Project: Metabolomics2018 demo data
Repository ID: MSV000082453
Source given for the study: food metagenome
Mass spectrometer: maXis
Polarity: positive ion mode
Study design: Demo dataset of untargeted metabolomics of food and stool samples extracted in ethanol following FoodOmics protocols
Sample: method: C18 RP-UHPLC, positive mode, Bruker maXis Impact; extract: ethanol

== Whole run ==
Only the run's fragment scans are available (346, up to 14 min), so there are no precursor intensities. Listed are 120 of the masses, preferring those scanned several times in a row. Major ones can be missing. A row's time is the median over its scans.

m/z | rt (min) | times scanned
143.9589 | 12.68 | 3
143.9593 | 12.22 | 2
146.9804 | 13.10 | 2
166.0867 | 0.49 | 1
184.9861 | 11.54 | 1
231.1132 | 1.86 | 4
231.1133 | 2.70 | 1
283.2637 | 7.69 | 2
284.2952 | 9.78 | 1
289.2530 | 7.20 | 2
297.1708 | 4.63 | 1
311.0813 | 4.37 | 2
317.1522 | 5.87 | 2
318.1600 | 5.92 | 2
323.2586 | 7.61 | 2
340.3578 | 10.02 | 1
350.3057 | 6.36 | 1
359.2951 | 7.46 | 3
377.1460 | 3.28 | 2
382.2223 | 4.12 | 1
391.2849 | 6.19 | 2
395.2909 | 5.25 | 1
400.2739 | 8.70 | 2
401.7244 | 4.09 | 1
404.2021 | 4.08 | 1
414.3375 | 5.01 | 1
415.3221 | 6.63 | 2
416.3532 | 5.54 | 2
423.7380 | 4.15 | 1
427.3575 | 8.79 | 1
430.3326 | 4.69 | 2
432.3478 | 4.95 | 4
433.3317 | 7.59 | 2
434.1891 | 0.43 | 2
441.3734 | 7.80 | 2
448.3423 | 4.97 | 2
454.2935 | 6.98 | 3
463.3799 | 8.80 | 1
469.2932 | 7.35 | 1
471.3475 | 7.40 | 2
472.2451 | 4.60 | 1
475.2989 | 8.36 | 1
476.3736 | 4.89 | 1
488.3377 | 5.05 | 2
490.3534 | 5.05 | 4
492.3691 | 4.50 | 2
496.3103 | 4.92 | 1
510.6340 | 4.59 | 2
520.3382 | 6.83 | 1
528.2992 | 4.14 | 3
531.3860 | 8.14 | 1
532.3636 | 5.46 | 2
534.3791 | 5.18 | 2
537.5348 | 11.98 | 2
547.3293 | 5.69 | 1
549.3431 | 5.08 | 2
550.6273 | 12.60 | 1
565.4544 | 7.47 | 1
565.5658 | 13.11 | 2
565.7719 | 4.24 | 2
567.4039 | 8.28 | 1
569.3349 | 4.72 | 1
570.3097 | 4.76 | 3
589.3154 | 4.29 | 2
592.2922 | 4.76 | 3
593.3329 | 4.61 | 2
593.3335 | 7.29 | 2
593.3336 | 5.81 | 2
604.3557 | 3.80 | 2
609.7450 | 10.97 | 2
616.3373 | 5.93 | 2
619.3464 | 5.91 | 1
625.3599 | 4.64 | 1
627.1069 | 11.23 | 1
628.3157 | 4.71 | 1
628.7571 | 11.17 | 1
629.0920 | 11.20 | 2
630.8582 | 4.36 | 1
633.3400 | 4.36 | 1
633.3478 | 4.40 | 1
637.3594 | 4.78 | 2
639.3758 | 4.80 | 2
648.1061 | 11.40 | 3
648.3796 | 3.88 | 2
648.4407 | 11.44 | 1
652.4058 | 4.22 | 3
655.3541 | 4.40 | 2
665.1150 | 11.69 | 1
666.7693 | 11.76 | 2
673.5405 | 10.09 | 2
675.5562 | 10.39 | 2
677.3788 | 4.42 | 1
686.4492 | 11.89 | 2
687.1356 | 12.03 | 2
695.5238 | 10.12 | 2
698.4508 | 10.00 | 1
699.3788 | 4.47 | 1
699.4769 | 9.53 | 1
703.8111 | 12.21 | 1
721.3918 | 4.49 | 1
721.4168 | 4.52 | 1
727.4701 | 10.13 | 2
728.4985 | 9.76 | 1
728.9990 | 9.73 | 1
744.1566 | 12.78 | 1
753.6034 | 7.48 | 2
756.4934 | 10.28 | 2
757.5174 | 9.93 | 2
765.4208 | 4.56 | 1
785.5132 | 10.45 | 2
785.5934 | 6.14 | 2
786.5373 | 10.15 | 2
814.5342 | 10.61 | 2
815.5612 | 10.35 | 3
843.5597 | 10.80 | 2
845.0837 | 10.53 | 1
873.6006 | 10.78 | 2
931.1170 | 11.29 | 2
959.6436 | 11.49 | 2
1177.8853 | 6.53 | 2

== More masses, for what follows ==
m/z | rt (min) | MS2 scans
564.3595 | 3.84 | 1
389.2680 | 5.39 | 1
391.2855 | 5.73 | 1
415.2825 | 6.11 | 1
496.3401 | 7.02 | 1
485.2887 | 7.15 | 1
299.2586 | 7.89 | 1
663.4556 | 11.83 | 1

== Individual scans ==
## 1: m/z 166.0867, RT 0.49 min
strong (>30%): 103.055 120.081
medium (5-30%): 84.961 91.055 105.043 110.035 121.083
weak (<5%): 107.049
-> Best structure, with high confidence: Phenylalanine, NC(Cc1ccccc1)C(=O)O (C9H11NO2, [M+H]+). Confidence 0.92.
Ranked candidates for C9H11NO2 [M+H]+:
Phenylalanine, NC(Cc1ccccc1)C(=O)O (92%)
none of these (8%)
Peak formulas, by exact mass:
120.081 C8H10N+ phenylalanine immonium
103.055 C8H7+ loss of CH5NO2
91.055 C7H7+ benzyl/tropylium

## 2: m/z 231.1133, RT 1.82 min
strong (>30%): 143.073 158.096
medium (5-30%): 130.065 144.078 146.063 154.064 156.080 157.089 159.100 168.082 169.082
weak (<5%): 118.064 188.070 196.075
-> [M+H]+, C13H14N2O2, C(=O)(O)C1Cc2c([nH]c3ccccc23)C(C)N1, Tetrahydroharman-3-carboxylic acid [level 2].
Peak formulas, by exact mass:
168.082 C12H10N+ loss of CH5NO2
158.096 C11H12N+ loss of C2H3NO2
156.080 C11H10N+ loss of C2H5NO2
143.073 C10H9N+•
130.065 C9H8N+ indolylmethyl (quinolinium)

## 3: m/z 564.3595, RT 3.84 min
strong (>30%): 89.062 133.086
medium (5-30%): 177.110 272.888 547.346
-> [M+NH4]+ of C24H50O13, probably dodecaethylene glycol, OCCOCCOCCOCCOCCOCCOCCOCCOCCOCCOCCOCCO. Much of the strong signal is not assigned to this ion.

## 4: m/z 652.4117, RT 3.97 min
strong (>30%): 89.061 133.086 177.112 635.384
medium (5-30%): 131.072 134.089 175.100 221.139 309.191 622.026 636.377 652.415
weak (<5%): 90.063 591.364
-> C28H58O15, [M+NH4]+: HO-PEG14-OH or an isomer (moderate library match). OCCOCCOCCOCCOCCOCCOCCOCCOCCOCCOCCOCCOCCOCCO.
Peak formulas, by exact mass:
652.415 C28H62NO15+ (precursor)
221.139 C10H21O5+
177.112 C8H17O4+
133.086 C6H13O3+
89.061 C4H9O2+

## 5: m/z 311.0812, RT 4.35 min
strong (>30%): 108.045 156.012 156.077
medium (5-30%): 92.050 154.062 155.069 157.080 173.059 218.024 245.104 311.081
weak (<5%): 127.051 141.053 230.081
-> [M+H]+ of C12H14N4O4S, probably Sulfadimethoxine, COc1cc(NS(=O)(=O)c2ccc(N)cc2)nc(OC)n1. Confidence 0.79.
Ranked candidates for C12H14N4O4S [M+H]+:
Sulfadimethoxine, COc1cc(NS(=O)(=O)c2ccc(N)cc2)nc(OC)n1 (79%)
sulphamoprine, COc1cc(OC)nc(NS(=O)(=O)c2ccc(N)cc2)n1 (9%)
Sulfadoxine, COc1ncnc(NS(=O)(=O)c2ccc(N)cc2)c1OC (5%)
none of these (7%)
Peak formulas, by exact mass:
311.081 C12H15N4O4S+ (precursor)
245.104 C12H13N4O2+ loss of H2O2S
218.024 C6H8N3O4S+ (piece *S(=O)(=O)Nc1cc(OC)nc(OC)n1)
156.077 C6H10N3O2+ (piece *Nc1cc(OC)nc(OC)n1)
156.012 C6H6NO2S+ (piece *S(=O)(=O)c1ccc(N)cc1)
154.062 C6H8N3O2+ (piece *Nc1cc(OC)nc(OC)n1)
108.045 C6H6NO+
92.050 C6H6N+ (piece *c1ccc(N)cc1)

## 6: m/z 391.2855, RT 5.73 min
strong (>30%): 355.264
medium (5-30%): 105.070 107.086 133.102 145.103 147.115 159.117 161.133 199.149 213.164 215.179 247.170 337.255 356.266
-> cholic acid, C24H40O5, [M+H-H2O]+, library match (level 2). SMILES CC(CCC(=O)O)C1CCC2C3C(O)CC4CC(O)CCC4(C)C3CC(O)C12C Ambiguous: 1beta,3alpha,7alpha-Trihydroxy-5beta-cholan-24-oic Acid (CC(CCC(=O)O)C1CCC2C3C(O)CC4CC(O)CC(O)C4(C)C3CCC12C) fits too.
Peak formulas, by exact mass:
355.264 C24H35O2+ loss of 2 H2O
247.170 C16H23O2+
215.179 C16H23+
213.164 C16H21+
199.149 C15H19+
161.133 C12H17+
159.117 C12H15+
133.102 C10H13+
107.086 C8H11+
105.070 C8H9+

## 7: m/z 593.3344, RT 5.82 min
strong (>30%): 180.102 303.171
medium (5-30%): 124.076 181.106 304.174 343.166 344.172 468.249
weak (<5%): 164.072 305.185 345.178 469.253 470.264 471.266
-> Tentatively Urobilinogen, CCC1=C(C)C(Cc2[nH]c(Cc3[nH]c(CC4NC(=O)C(C)=C4CC)c(C)c3CCC(=O)O)c(CCC(=O)O)c2C)NC1=O (C33H44N4O6, [M+H]+). Confidence 0.65.
Ranked candidates for C33H44N4O6 [M+H]+:
Urobilinogen, CCC1=C(C)C(Cc2[nH]c(Cc3[nH]c(CC4NC(=O)C(C)=C4CC)c(C)c3CCC(=O)O)c(CCC(=O)O)c2C)NC1=O (65%)
CCC1=C(C)C(Cc2[nH]c(Cc3[nH]c(CC4NC(=O)C(CC)=C4C)c(C)c3CCC(=O)O)c(CCC(=O)O)c2C)NC1=O (6%)
none of these (29%)
Peak formulas, by exact mass:
470.264 C26H36N3O5+
468.249 C26H34N3O5+
343.166 C19H23N2O4+
303.171 C17H23N2O3+
180.102 C10H14NO2+
124.076 C7H10NO+

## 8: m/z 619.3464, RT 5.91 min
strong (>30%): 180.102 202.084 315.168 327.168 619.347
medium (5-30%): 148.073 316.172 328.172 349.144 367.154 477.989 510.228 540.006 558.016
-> [M+Na]+ of C33H48N4O6, probably Stercobilinogen, CCC1C(=O)NC(Cc2[nH]c(Cc3[nH]c(CC4NC(=O)C(C)C4CC)c(C)c3CCC(=O)O)c(CCC(=O)O)c2C)C1C. Confidence 0.73.
Ranked candidates for C33H48N4O6 [M+Na]+:
Stercobilinogen, CCC1C(=O)NC(Cc2[nH]c(Cc3[nH]c(CC4NC(=O)C(C)C4CC)c(C)c3CCC(=O)O)c(CCC(=O)O)c2C)C1C (73%)
none of these (27%)
Peak formulas, by exact mass:
619.347 C33H48N4NaO6+ (precursor)
367.154 C22H23O5+
349.144 C22H21O4+
327.168 C17H24N2NaO3+
202.084 C10H13NNaO2+
180.102 C10H14NO2+
148.073 C7H11NNaO+

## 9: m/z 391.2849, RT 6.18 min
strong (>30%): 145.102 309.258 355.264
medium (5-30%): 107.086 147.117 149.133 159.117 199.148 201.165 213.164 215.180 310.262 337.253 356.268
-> 12-Ketolithocholic acid, C24H38O4, [M+H]+, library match (level 2). SMILES C1C(O)CCC2(C)C1CCC1C2CC(=O)C2(C)C(C(C)CCC(=O)O)CCC12 No standard was run, so an isomer is possible.
Peak formulas, by exact mass:
355.264 C24H35O2+ loss of 2 H2O
337.253 C24H33O+ loss of 3 H2O
309.258 C23H33+
215.180 C16H23+
213.164 C16H21+
199.148 C15H19+
159.117 C12H15+
149.133 C11H17+
147.117 C11H15+
145.102 C11H13+
107.086 C8H11+

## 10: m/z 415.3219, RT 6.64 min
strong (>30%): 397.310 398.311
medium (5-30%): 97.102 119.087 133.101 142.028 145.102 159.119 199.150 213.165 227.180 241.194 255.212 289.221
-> [M+H-2H2O]+ of trihydroxycholestanoic acid (C27H46O5); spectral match. OC(=O)C(C)CCCC(C)C1CCC2C3C(O)CC4CC(O)CCC4(C)C3CC(O)C12C Stereochemistry is not determined.
Peak formulas, by exact mass:
397.310 C27H41O2+ loss of H2O
255.212 C19H27+
227.180 C17H23+
213.165 C16H21+
145.102 C11H13+
133.101 C10H13+

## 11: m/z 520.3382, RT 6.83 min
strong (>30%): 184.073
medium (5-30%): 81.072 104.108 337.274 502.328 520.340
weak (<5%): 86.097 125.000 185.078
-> lysophosphatidylcholine; LPC 18:2; C26H50NO7P; [M+H]+.
Peak formulas, by exact mass:
520.340 C26H51NO7P+ (precursor)
502.328 C26H49NO6P+ loss of H2O
337.274 C21H37O3+
184.073 C5H15NO4P+
125.000 C2H6O4P+
104.108 C5H14NO+

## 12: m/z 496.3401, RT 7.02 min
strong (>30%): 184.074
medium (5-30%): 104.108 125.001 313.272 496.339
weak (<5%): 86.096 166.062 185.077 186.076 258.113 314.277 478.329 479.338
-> lysophosphatidylcholine; LPC 16:0; C24H50NO7P; [M+H]+.
Peak formulas, by exact mass:
496.339 C24H51NO7P+ (precursor)
184.074 C5H15NO4P+
125.001 C2H6O4P+
104.108 C5H14NO+

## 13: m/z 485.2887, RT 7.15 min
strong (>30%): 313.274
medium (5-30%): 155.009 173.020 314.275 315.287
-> A weak lead: LPG 16:0, C22H45O9P, [M+H]+. Confidence 0.52.
Peak formulas, by exact mass:
313.274 C19H37O3+

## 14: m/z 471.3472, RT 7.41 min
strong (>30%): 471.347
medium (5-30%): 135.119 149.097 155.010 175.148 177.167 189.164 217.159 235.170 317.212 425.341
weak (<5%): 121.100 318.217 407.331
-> [M+H]+ of C30H46O4, probably enoxolone, CC1(C(=O)O)CCC2(C)CCC3(C)C(=CC(=O)C4C5(C)CCC(O)C(C)(C)C5CCC43C)C2C1. Confidence 0.84.
Ranked candidates for C30H46O4 [M+H]+:
enoxolone, CC1(C(=O)O)CCC2(C)CCC3(C)C(=CC(=O)C4C5(C)CCC(O)C(C)(C)C5CCC43C)C2C1 (84%)
none of these (16%)
Peak formulas, by exact mass:
471.347 C30H47O4+ (precursor)
425.341 C29H45O2+ loss of CH2O2
407.331 C29H43O+ loss of CH2O2 + H2O
317.212 C20H29O3+
235.170 C15H23O2+
217.159 C15H21O+
189.164 C14H21+
175.148 C13H19+
149.097 C10H13O+

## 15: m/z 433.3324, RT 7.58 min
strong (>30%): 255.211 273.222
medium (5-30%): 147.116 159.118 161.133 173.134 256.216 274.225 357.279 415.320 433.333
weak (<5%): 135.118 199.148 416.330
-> Tentatively Barbourgenin, CC1C2C(CC3C4CCC5CC(O)CCC5(C)C4CCC32C)OC12CCC(CO)CO2 or a related isomer (C27H44O4, [M+H]+). Confidence 0.50.
Peak formulas, by exact mass:
433.333 C27H45O4+ (precursor)
357.279 C24H37O2+ loss of C3H8O2
273.222 C19H29O+
255.211 C19H27+
199.148 C15H19+
161.133 C12H17+
147.116 C11H15+

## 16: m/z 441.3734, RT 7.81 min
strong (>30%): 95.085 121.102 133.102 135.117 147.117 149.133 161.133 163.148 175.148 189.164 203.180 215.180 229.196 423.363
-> Neutral formula C30H48O2 ([M+H]+); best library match Soyaspongenol C, SMILES CC1(C)C=CC2(C)CCC3(C)C(=CCC4C5(C)CCC(O)C(C)(CO)C5CCC43C)C2C1. A positional isomer or stereoisomer could give the same spectrum.
Peak formulas, by exact mass:
423.363 C30H47O+ loss of H2O
229.196 C17H25+
215.180 C16H23+
203.180 C15H23+
189.164 C14H21+
175.148 C13H19+
163.148 C12H19+
161.133 C12H17+
149.133 C11H17+
147.117 C11H15+
135.117 C10H15+
133.102 C10H13+
121.102 C9H13+
95.085 C7H11+

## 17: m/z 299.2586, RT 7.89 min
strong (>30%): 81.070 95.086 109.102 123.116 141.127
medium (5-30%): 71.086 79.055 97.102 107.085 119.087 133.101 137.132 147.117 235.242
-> Tentatively 10-Oxooctadecanoic acid, CCCCCCCCC(=O)CCCCCCCCC(=O)O (C18H34O3, [M+H]+). Confidence 0.65.
Ranked candidates for C18H34O3 [M+H]+:
10-Oxooctadecanoic acid, CCCCCCCCC(=O)CCCCCCCCC(=O)O (65%)
none of these (35%)
Peak formulas, by exact mass:
235.242 C17H31+ loss of CH2O2 + H2O
147.117 C11H15+
141.127 C9H17O+
137.132 C10H17+
133.101 C10H13+
123.116 C9H15+
109.102 C8H13+
107.085 C8H11+
97.102 C7H13+
95.086 C7H11+
81.070 C6H9+
79.055 C6H7+
71.086 C5H11+

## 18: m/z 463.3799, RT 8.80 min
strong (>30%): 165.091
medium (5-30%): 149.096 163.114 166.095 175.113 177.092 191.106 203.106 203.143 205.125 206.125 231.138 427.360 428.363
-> Tentatively Cc1c(C)c2c(c(C)c1O)CCC(C)(CCCC(C)CCCC(C)(O)CCCC(C)(C)O)O2 or a related isomer (C29H50O4, [M+H]+). Confidence 0.51.
Ranked candidates for C29H50O4 [M+H]+:
Cc1c(C)c2c(c(C)c1O)CCC(C)(CCCC(C)CCCC(C)(O)CCCC(C)(C)O)O2 (37%)
CC1=C(C)C(=O)C(CCC(C)(O)CCCC(C)CCCC(C)CCCC(C)(C)O)=C(C)C1=O (10%)
Cc1c(C)c2c(c(C)c1O)CCC(C)(CCCC(C)CC(O)CC(C)CCCC(C)(C)O)O2 (9%)
Cc1c(C)c2c(c(C)c1O)CC(O)C(C)(CCCC(C)CCCC(C)CCCC(C)CO)O2 (in silico) (4%)
none of these (40%)
Peak formulas, by exact mass:
427.360 C29H47O2+ loss of 2 H2O
231.138 C15H19O2+
203.143 C14H19O+
203.106 C13H15O2+
177.092 C11H13O2+
175.113 C12H15O+
165.091 C10H13O2+
149.096 C10H13O+

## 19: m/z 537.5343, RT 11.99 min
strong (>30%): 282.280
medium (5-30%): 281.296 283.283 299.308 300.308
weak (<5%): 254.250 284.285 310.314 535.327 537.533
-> Tentatively N-[2-(hexadecanoylamino)ethyl]hexadecanamide, CCCCCCCCCCCCCCCC(=O)NCCNC(=O)CCCCCCCCCCCCCCC or a related isomer (C34H68N2O2, [M+H]+). Confidence 0.68.
Peak formulas, by exact mass:
537.533 C34H69N2O2+ (precursor)
282.280 C18H36NO+
281.296 C18H37N2+

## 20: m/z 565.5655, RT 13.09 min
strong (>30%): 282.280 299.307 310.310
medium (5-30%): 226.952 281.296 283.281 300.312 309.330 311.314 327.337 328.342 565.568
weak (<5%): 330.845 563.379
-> [M+H]+ of C36H72N2O2; probably N-[2-(hexadecanoylamino)ethyl]octadecanamide, CCCCCCCCCCCCCCCCCC(=O)NCCNC(=O)CCCCCCCCCCCCCCC or a near isomer. Confidence 0.73.
Peak formulas, by exact mass:
565.568 C36H73N2O2+ (precursor)
327.337 C20H43N2O+
310.310 C20H40NO+
299.307 C18H39N2O+
282.280 C18H36NO+
281.296 C18H37N2+

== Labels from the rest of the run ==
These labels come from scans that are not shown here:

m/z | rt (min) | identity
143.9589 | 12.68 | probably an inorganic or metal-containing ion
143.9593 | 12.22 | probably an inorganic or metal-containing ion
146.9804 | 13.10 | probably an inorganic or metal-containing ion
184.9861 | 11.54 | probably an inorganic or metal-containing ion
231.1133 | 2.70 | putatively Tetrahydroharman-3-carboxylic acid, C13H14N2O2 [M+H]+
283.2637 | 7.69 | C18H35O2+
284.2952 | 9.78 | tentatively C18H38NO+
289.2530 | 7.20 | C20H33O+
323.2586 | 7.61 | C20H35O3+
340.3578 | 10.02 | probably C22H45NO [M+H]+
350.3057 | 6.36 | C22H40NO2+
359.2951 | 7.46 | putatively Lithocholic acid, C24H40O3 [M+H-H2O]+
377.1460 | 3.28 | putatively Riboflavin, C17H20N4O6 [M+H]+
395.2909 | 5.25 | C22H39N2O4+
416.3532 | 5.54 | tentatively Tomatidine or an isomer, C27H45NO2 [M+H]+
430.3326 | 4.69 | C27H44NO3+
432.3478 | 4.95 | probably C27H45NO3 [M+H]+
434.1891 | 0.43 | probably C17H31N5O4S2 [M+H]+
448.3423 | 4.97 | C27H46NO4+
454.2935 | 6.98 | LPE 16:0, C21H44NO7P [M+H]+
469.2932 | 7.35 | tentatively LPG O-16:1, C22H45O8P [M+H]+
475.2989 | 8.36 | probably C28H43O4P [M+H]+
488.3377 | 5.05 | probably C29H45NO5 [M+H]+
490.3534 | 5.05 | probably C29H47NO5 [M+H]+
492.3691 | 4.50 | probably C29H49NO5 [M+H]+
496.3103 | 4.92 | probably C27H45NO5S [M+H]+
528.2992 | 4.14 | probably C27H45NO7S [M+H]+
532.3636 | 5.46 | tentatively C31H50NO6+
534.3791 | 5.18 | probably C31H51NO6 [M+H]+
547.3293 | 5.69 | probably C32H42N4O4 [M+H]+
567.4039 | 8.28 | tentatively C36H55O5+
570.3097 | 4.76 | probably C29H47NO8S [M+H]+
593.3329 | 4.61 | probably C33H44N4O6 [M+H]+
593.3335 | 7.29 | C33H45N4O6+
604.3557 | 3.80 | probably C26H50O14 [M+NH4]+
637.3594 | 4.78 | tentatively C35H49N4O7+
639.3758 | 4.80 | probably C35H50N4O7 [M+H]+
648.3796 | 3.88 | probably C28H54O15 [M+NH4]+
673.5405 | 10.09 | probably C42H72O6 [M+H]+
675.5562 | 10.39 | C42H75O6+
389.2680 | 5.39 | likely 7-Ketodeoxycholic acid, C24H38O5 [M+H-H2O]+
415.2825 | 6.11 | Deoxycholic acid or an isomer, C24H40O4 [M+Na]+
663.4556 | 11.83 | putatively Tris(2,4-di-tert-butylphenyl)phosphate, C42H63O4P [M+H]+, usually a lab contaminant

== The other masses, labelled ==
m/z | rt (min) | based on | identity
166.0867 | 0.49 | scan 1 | Phenylalanine, C9H11NO2 [M+H]+
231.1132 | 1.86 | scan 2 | putatively Tetrahydroharman-3-carboxylic acid, C13H14N2O2 [M+H]+
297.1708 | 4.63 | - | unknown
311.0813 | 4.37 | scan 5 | likely Sulfadimethoxine, C12H14N4O4S [M+H]+, often an added standard
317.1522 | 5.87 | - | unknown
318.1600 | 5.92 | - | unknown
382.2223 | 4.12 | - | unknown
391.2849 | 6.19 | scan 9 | putatively 12-Ketolithocholic acid, C24H38O4 [M+H]+
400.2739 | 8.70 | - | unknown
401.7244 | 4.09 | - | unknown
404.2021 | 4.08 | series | probably an ethoxylated polymer, in a series with steps of C2H4O
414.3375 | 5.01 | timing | probably [M+H-H2O]+ of the molecule that gives 432.3478 (C27H45NO3)
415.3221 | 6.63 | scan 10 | putatively trihydroxycholestanoic acid, C27H46O5 [M+H-2H2O]+
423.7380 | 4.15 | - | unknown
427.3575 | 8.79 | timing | probably [M+H-2H2O]+ of the molecule that gives 463.3799 (C29H50O4)
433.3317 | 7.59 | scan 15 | tentatively Barbourgenin or an isomer, C27H44O4 [M+H]+
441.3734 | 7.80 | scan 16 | putatively Soyaspongenol C, C30H48O2 [M+H]+
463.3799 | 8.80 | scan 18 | tentatively Cc1c(C)c2c(c(C)c1O)CCC(C)(CCCC(C)CCCC(C)(O)CCCC(C)(C)O)O2 or an isomer, C29H50O4 [M+H]+
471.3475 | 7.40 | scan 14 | likely enoxolone, C30H46O4 [M+H]+
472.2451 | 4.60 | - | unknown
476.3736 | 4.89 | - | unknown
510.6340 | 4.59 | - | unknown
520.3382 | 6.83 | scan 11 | LPC 18:2, C26H50NO7P [M+H]+
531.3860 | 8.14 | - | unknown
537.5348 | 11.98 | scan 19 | tentatively N-[2-(hexadecanoylamino)ethyl]hexadecanamide or an isomer, C34H68N2O2 [M+H]+, usually a lab contaminant
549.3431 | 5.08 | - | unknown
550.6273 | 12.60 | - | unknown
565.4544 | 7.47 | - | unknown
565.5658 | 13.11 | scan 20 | likely N-[2-(hexadecanoylamino)ethyl]octadecanamide or an isomer, C36H72N2O2 [M+H]+, usually a lab contaminant
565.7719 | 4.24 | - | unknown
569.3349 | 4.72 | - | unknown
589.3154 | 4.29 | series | probably an ethoxylated polymer, in a series with steps of C2H4O
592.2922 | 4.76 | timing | probably [M+Na]+ of the molecule that gives 570.3097 (C29H47NO8S)
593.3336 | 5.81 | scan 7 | tentatively Urobilinogen, C33H44N4O6 [M+H]+
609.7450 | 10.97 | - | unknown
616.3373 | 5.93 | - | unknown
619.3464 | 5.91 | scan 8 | likely Stercobilinogen, C33H48N4O6 [M+Na]+
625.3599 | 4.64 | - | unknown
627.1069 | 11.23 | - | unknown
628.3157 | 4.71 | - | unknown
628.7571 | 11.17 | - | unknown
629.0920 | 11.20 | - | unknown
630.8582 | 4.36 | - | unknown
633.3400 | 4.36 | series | probably an ethoxylated polymer, in a series with steps of C2H4O
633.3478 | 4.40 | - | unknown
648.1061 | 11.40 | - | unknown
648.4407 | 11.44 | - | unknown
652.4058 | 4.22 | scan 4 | tentatively HO-PEG14-OH or an isomer, C28H58O15 [M+NH4]+, usually a lab contaminant
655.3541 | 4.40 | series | probably an ethoxylated polymer, in a series with steps of C2H4O
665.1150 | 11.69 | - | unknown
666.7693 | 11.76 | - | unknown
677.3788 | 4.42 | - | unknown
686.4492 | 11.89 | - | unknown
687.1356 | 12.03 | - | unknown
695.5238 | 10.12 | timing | probably [M+Na]+ of the molecule that gives 673.5405 (C42H72O6)
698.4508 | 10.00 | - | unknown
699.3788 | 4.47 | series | probably an ethoxylated polymer, in a series with steps of C2H4O
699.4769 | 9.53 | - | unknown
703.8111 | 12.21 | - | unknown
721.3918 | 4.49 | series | probably an ethoxylated polymer, in a series with steps of C2H4O
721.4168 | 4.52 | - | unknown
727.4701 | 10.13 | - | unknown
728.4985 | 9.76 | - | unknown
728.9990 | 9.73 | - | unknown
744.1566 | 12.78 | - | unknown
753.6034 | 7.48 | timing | probably [2M+H]+ of the molecule that gives 359.2951 (putatively Lithocholic acid)
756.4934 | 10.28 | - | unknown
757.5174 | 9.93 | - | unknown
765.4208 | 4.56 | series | probably an ethoxylated polymer, in a series with steps of C2H4O
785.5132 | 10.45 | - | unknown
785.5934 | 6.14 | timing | probably [2M+H]+ of the molecule that gives 415.2825 (Deoxycholic acid or an isomer)
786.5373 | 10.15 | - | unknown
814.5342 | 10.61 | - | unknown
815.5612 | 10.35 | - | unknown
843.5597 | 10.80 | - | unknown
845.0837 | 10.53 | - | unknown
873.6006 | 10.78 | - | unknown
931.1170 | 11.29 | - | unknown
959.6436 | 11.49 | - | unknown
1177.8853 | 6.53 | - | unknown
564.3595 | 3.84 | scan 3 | likely dodecaethylene glycol, C24H50O13 [M+NH4]+ (the spectrum may be mixed), usually a lab contaminant
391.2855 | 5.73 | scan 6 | putatively cholic acid or an isomer, C24H40O5 [M+H-H2O]+
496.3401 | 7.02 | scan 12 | LPC 16:0, C24H50NO7P [M+H]+
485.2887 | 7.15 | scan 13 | tentatively LPG 16:0, C22H45O9P [M+H]+
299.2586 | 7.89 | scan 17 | tentatively 10-Oxooctadecanoic acid, C18H34O3 [M+H]+

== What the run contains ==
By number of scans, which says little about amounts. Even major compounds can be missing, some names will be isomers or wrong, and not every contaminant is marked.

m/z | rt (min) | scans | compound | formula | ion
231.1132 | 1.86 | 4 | putatively Tetrahydroharman-3-carboxylic acid | C13H14N2O2 | [M+H]+
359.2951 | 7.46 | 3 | putatively Lithocholic acid | C24H40O3 | [M+H-H2O]+
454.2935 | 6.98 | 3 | LPE 16:0 | C21H44NO7P | [M+H]+
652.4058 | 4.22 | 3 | tentatively HO-PEG14-OH or an isomer, usually a lab contaminant | C28H58O15 | [M+NH4]+
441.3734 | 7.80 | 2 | putatively Soyaspongenol C | C30H48O2 | [M+H]+
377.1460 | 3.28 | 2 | putatively Riboflavin | C17H20N4O6 | [M+H]+
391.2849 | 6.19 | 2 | putatively 12-Ketolithocholic acid | C24H38O4 | [M+H]+
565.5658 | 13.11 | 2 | likely N-[2-(hexadecanoylamino)ethyl]octadecanamide or an isomer, usually a lab contaminant | C36H72N2O2 | [M+H]+
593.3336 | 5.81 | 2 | tentatively Urobilinogen | C33H44N4O6 | [M+H]+
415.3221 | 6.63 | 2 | putatively trihydroxycholestanoic acid | C27H46O5 | [M+H-2H2O]+
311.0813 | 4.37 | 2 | likely Sulfadimethoxine, often an added standard | C12H14N4O4S | [M+H]+
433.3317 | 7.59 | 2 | tentatively Barbourgenin or an isomer | C27H44O4 | [M+H]+
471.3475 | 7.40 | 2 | likely enoxolone | C30H46O4 | [M+H]+
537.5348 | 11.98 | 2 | tentatively N-[2-(hexadecanoylamino)ethyl]hexadecanamide or an isomer, usually a lab contaminant | C34H68N2O2 | [M+H]+
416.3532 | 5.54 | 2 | tentatively Tomatidine or an isomer | C27H45NO2 | [M+H]+
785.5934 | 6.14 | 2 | Deoxycholic acid or an isomer | C24H40O4 | probably [2M+H]+
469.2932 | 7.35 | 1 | tentatively LPG O-16:1 | C22H45O8P | [M+H]+
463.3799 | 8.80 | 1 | tentatively Cc1c(C)c2c(c(C)c1O)CCC(C)(CCCC(C)CCCC(C)(O)CCCC(C)(C)O)O2 or an isomer | C29H50O4 | [M+H]+
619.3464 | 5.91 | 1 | likely Stercobilinogen | C33H48N4O6 | [M+Na]+
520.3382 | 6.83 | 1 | LPC 18:2 | C26H50NO7P | [M+H]+
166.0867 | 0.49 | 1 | Phenylalanine | C9H11NO2 | [M+H]+
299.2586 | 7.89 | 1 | tentatively 10-Oxooctadecanoic acid | C18H34O3 | [M+H]+
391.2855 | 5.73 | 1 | putatively cholic acid or an isomer | C24H40O5 | [M+H-H2O]+
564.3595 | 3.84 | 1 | likely dodecaethylene glycol (the spectrum may be mixed), usually a lab contaminant | C24H50O13 | [M+NH4]+
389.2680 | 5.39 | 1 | likely 7-Ketodeoxycholic acid | C24H38O5 | [M+H-H2O]+
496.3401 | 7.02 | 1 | LPC 16:0 | C24H50NO7P | [M+H]+
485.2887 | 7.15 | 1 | tentatively LPG 16:0 | C22H45O9P | [M+H]+
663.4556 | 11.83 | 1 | putatively Tris(2,4-di-tert-butylphenyl)phosphate, usually a lab contaminant | C42H63O4P | [M+H]+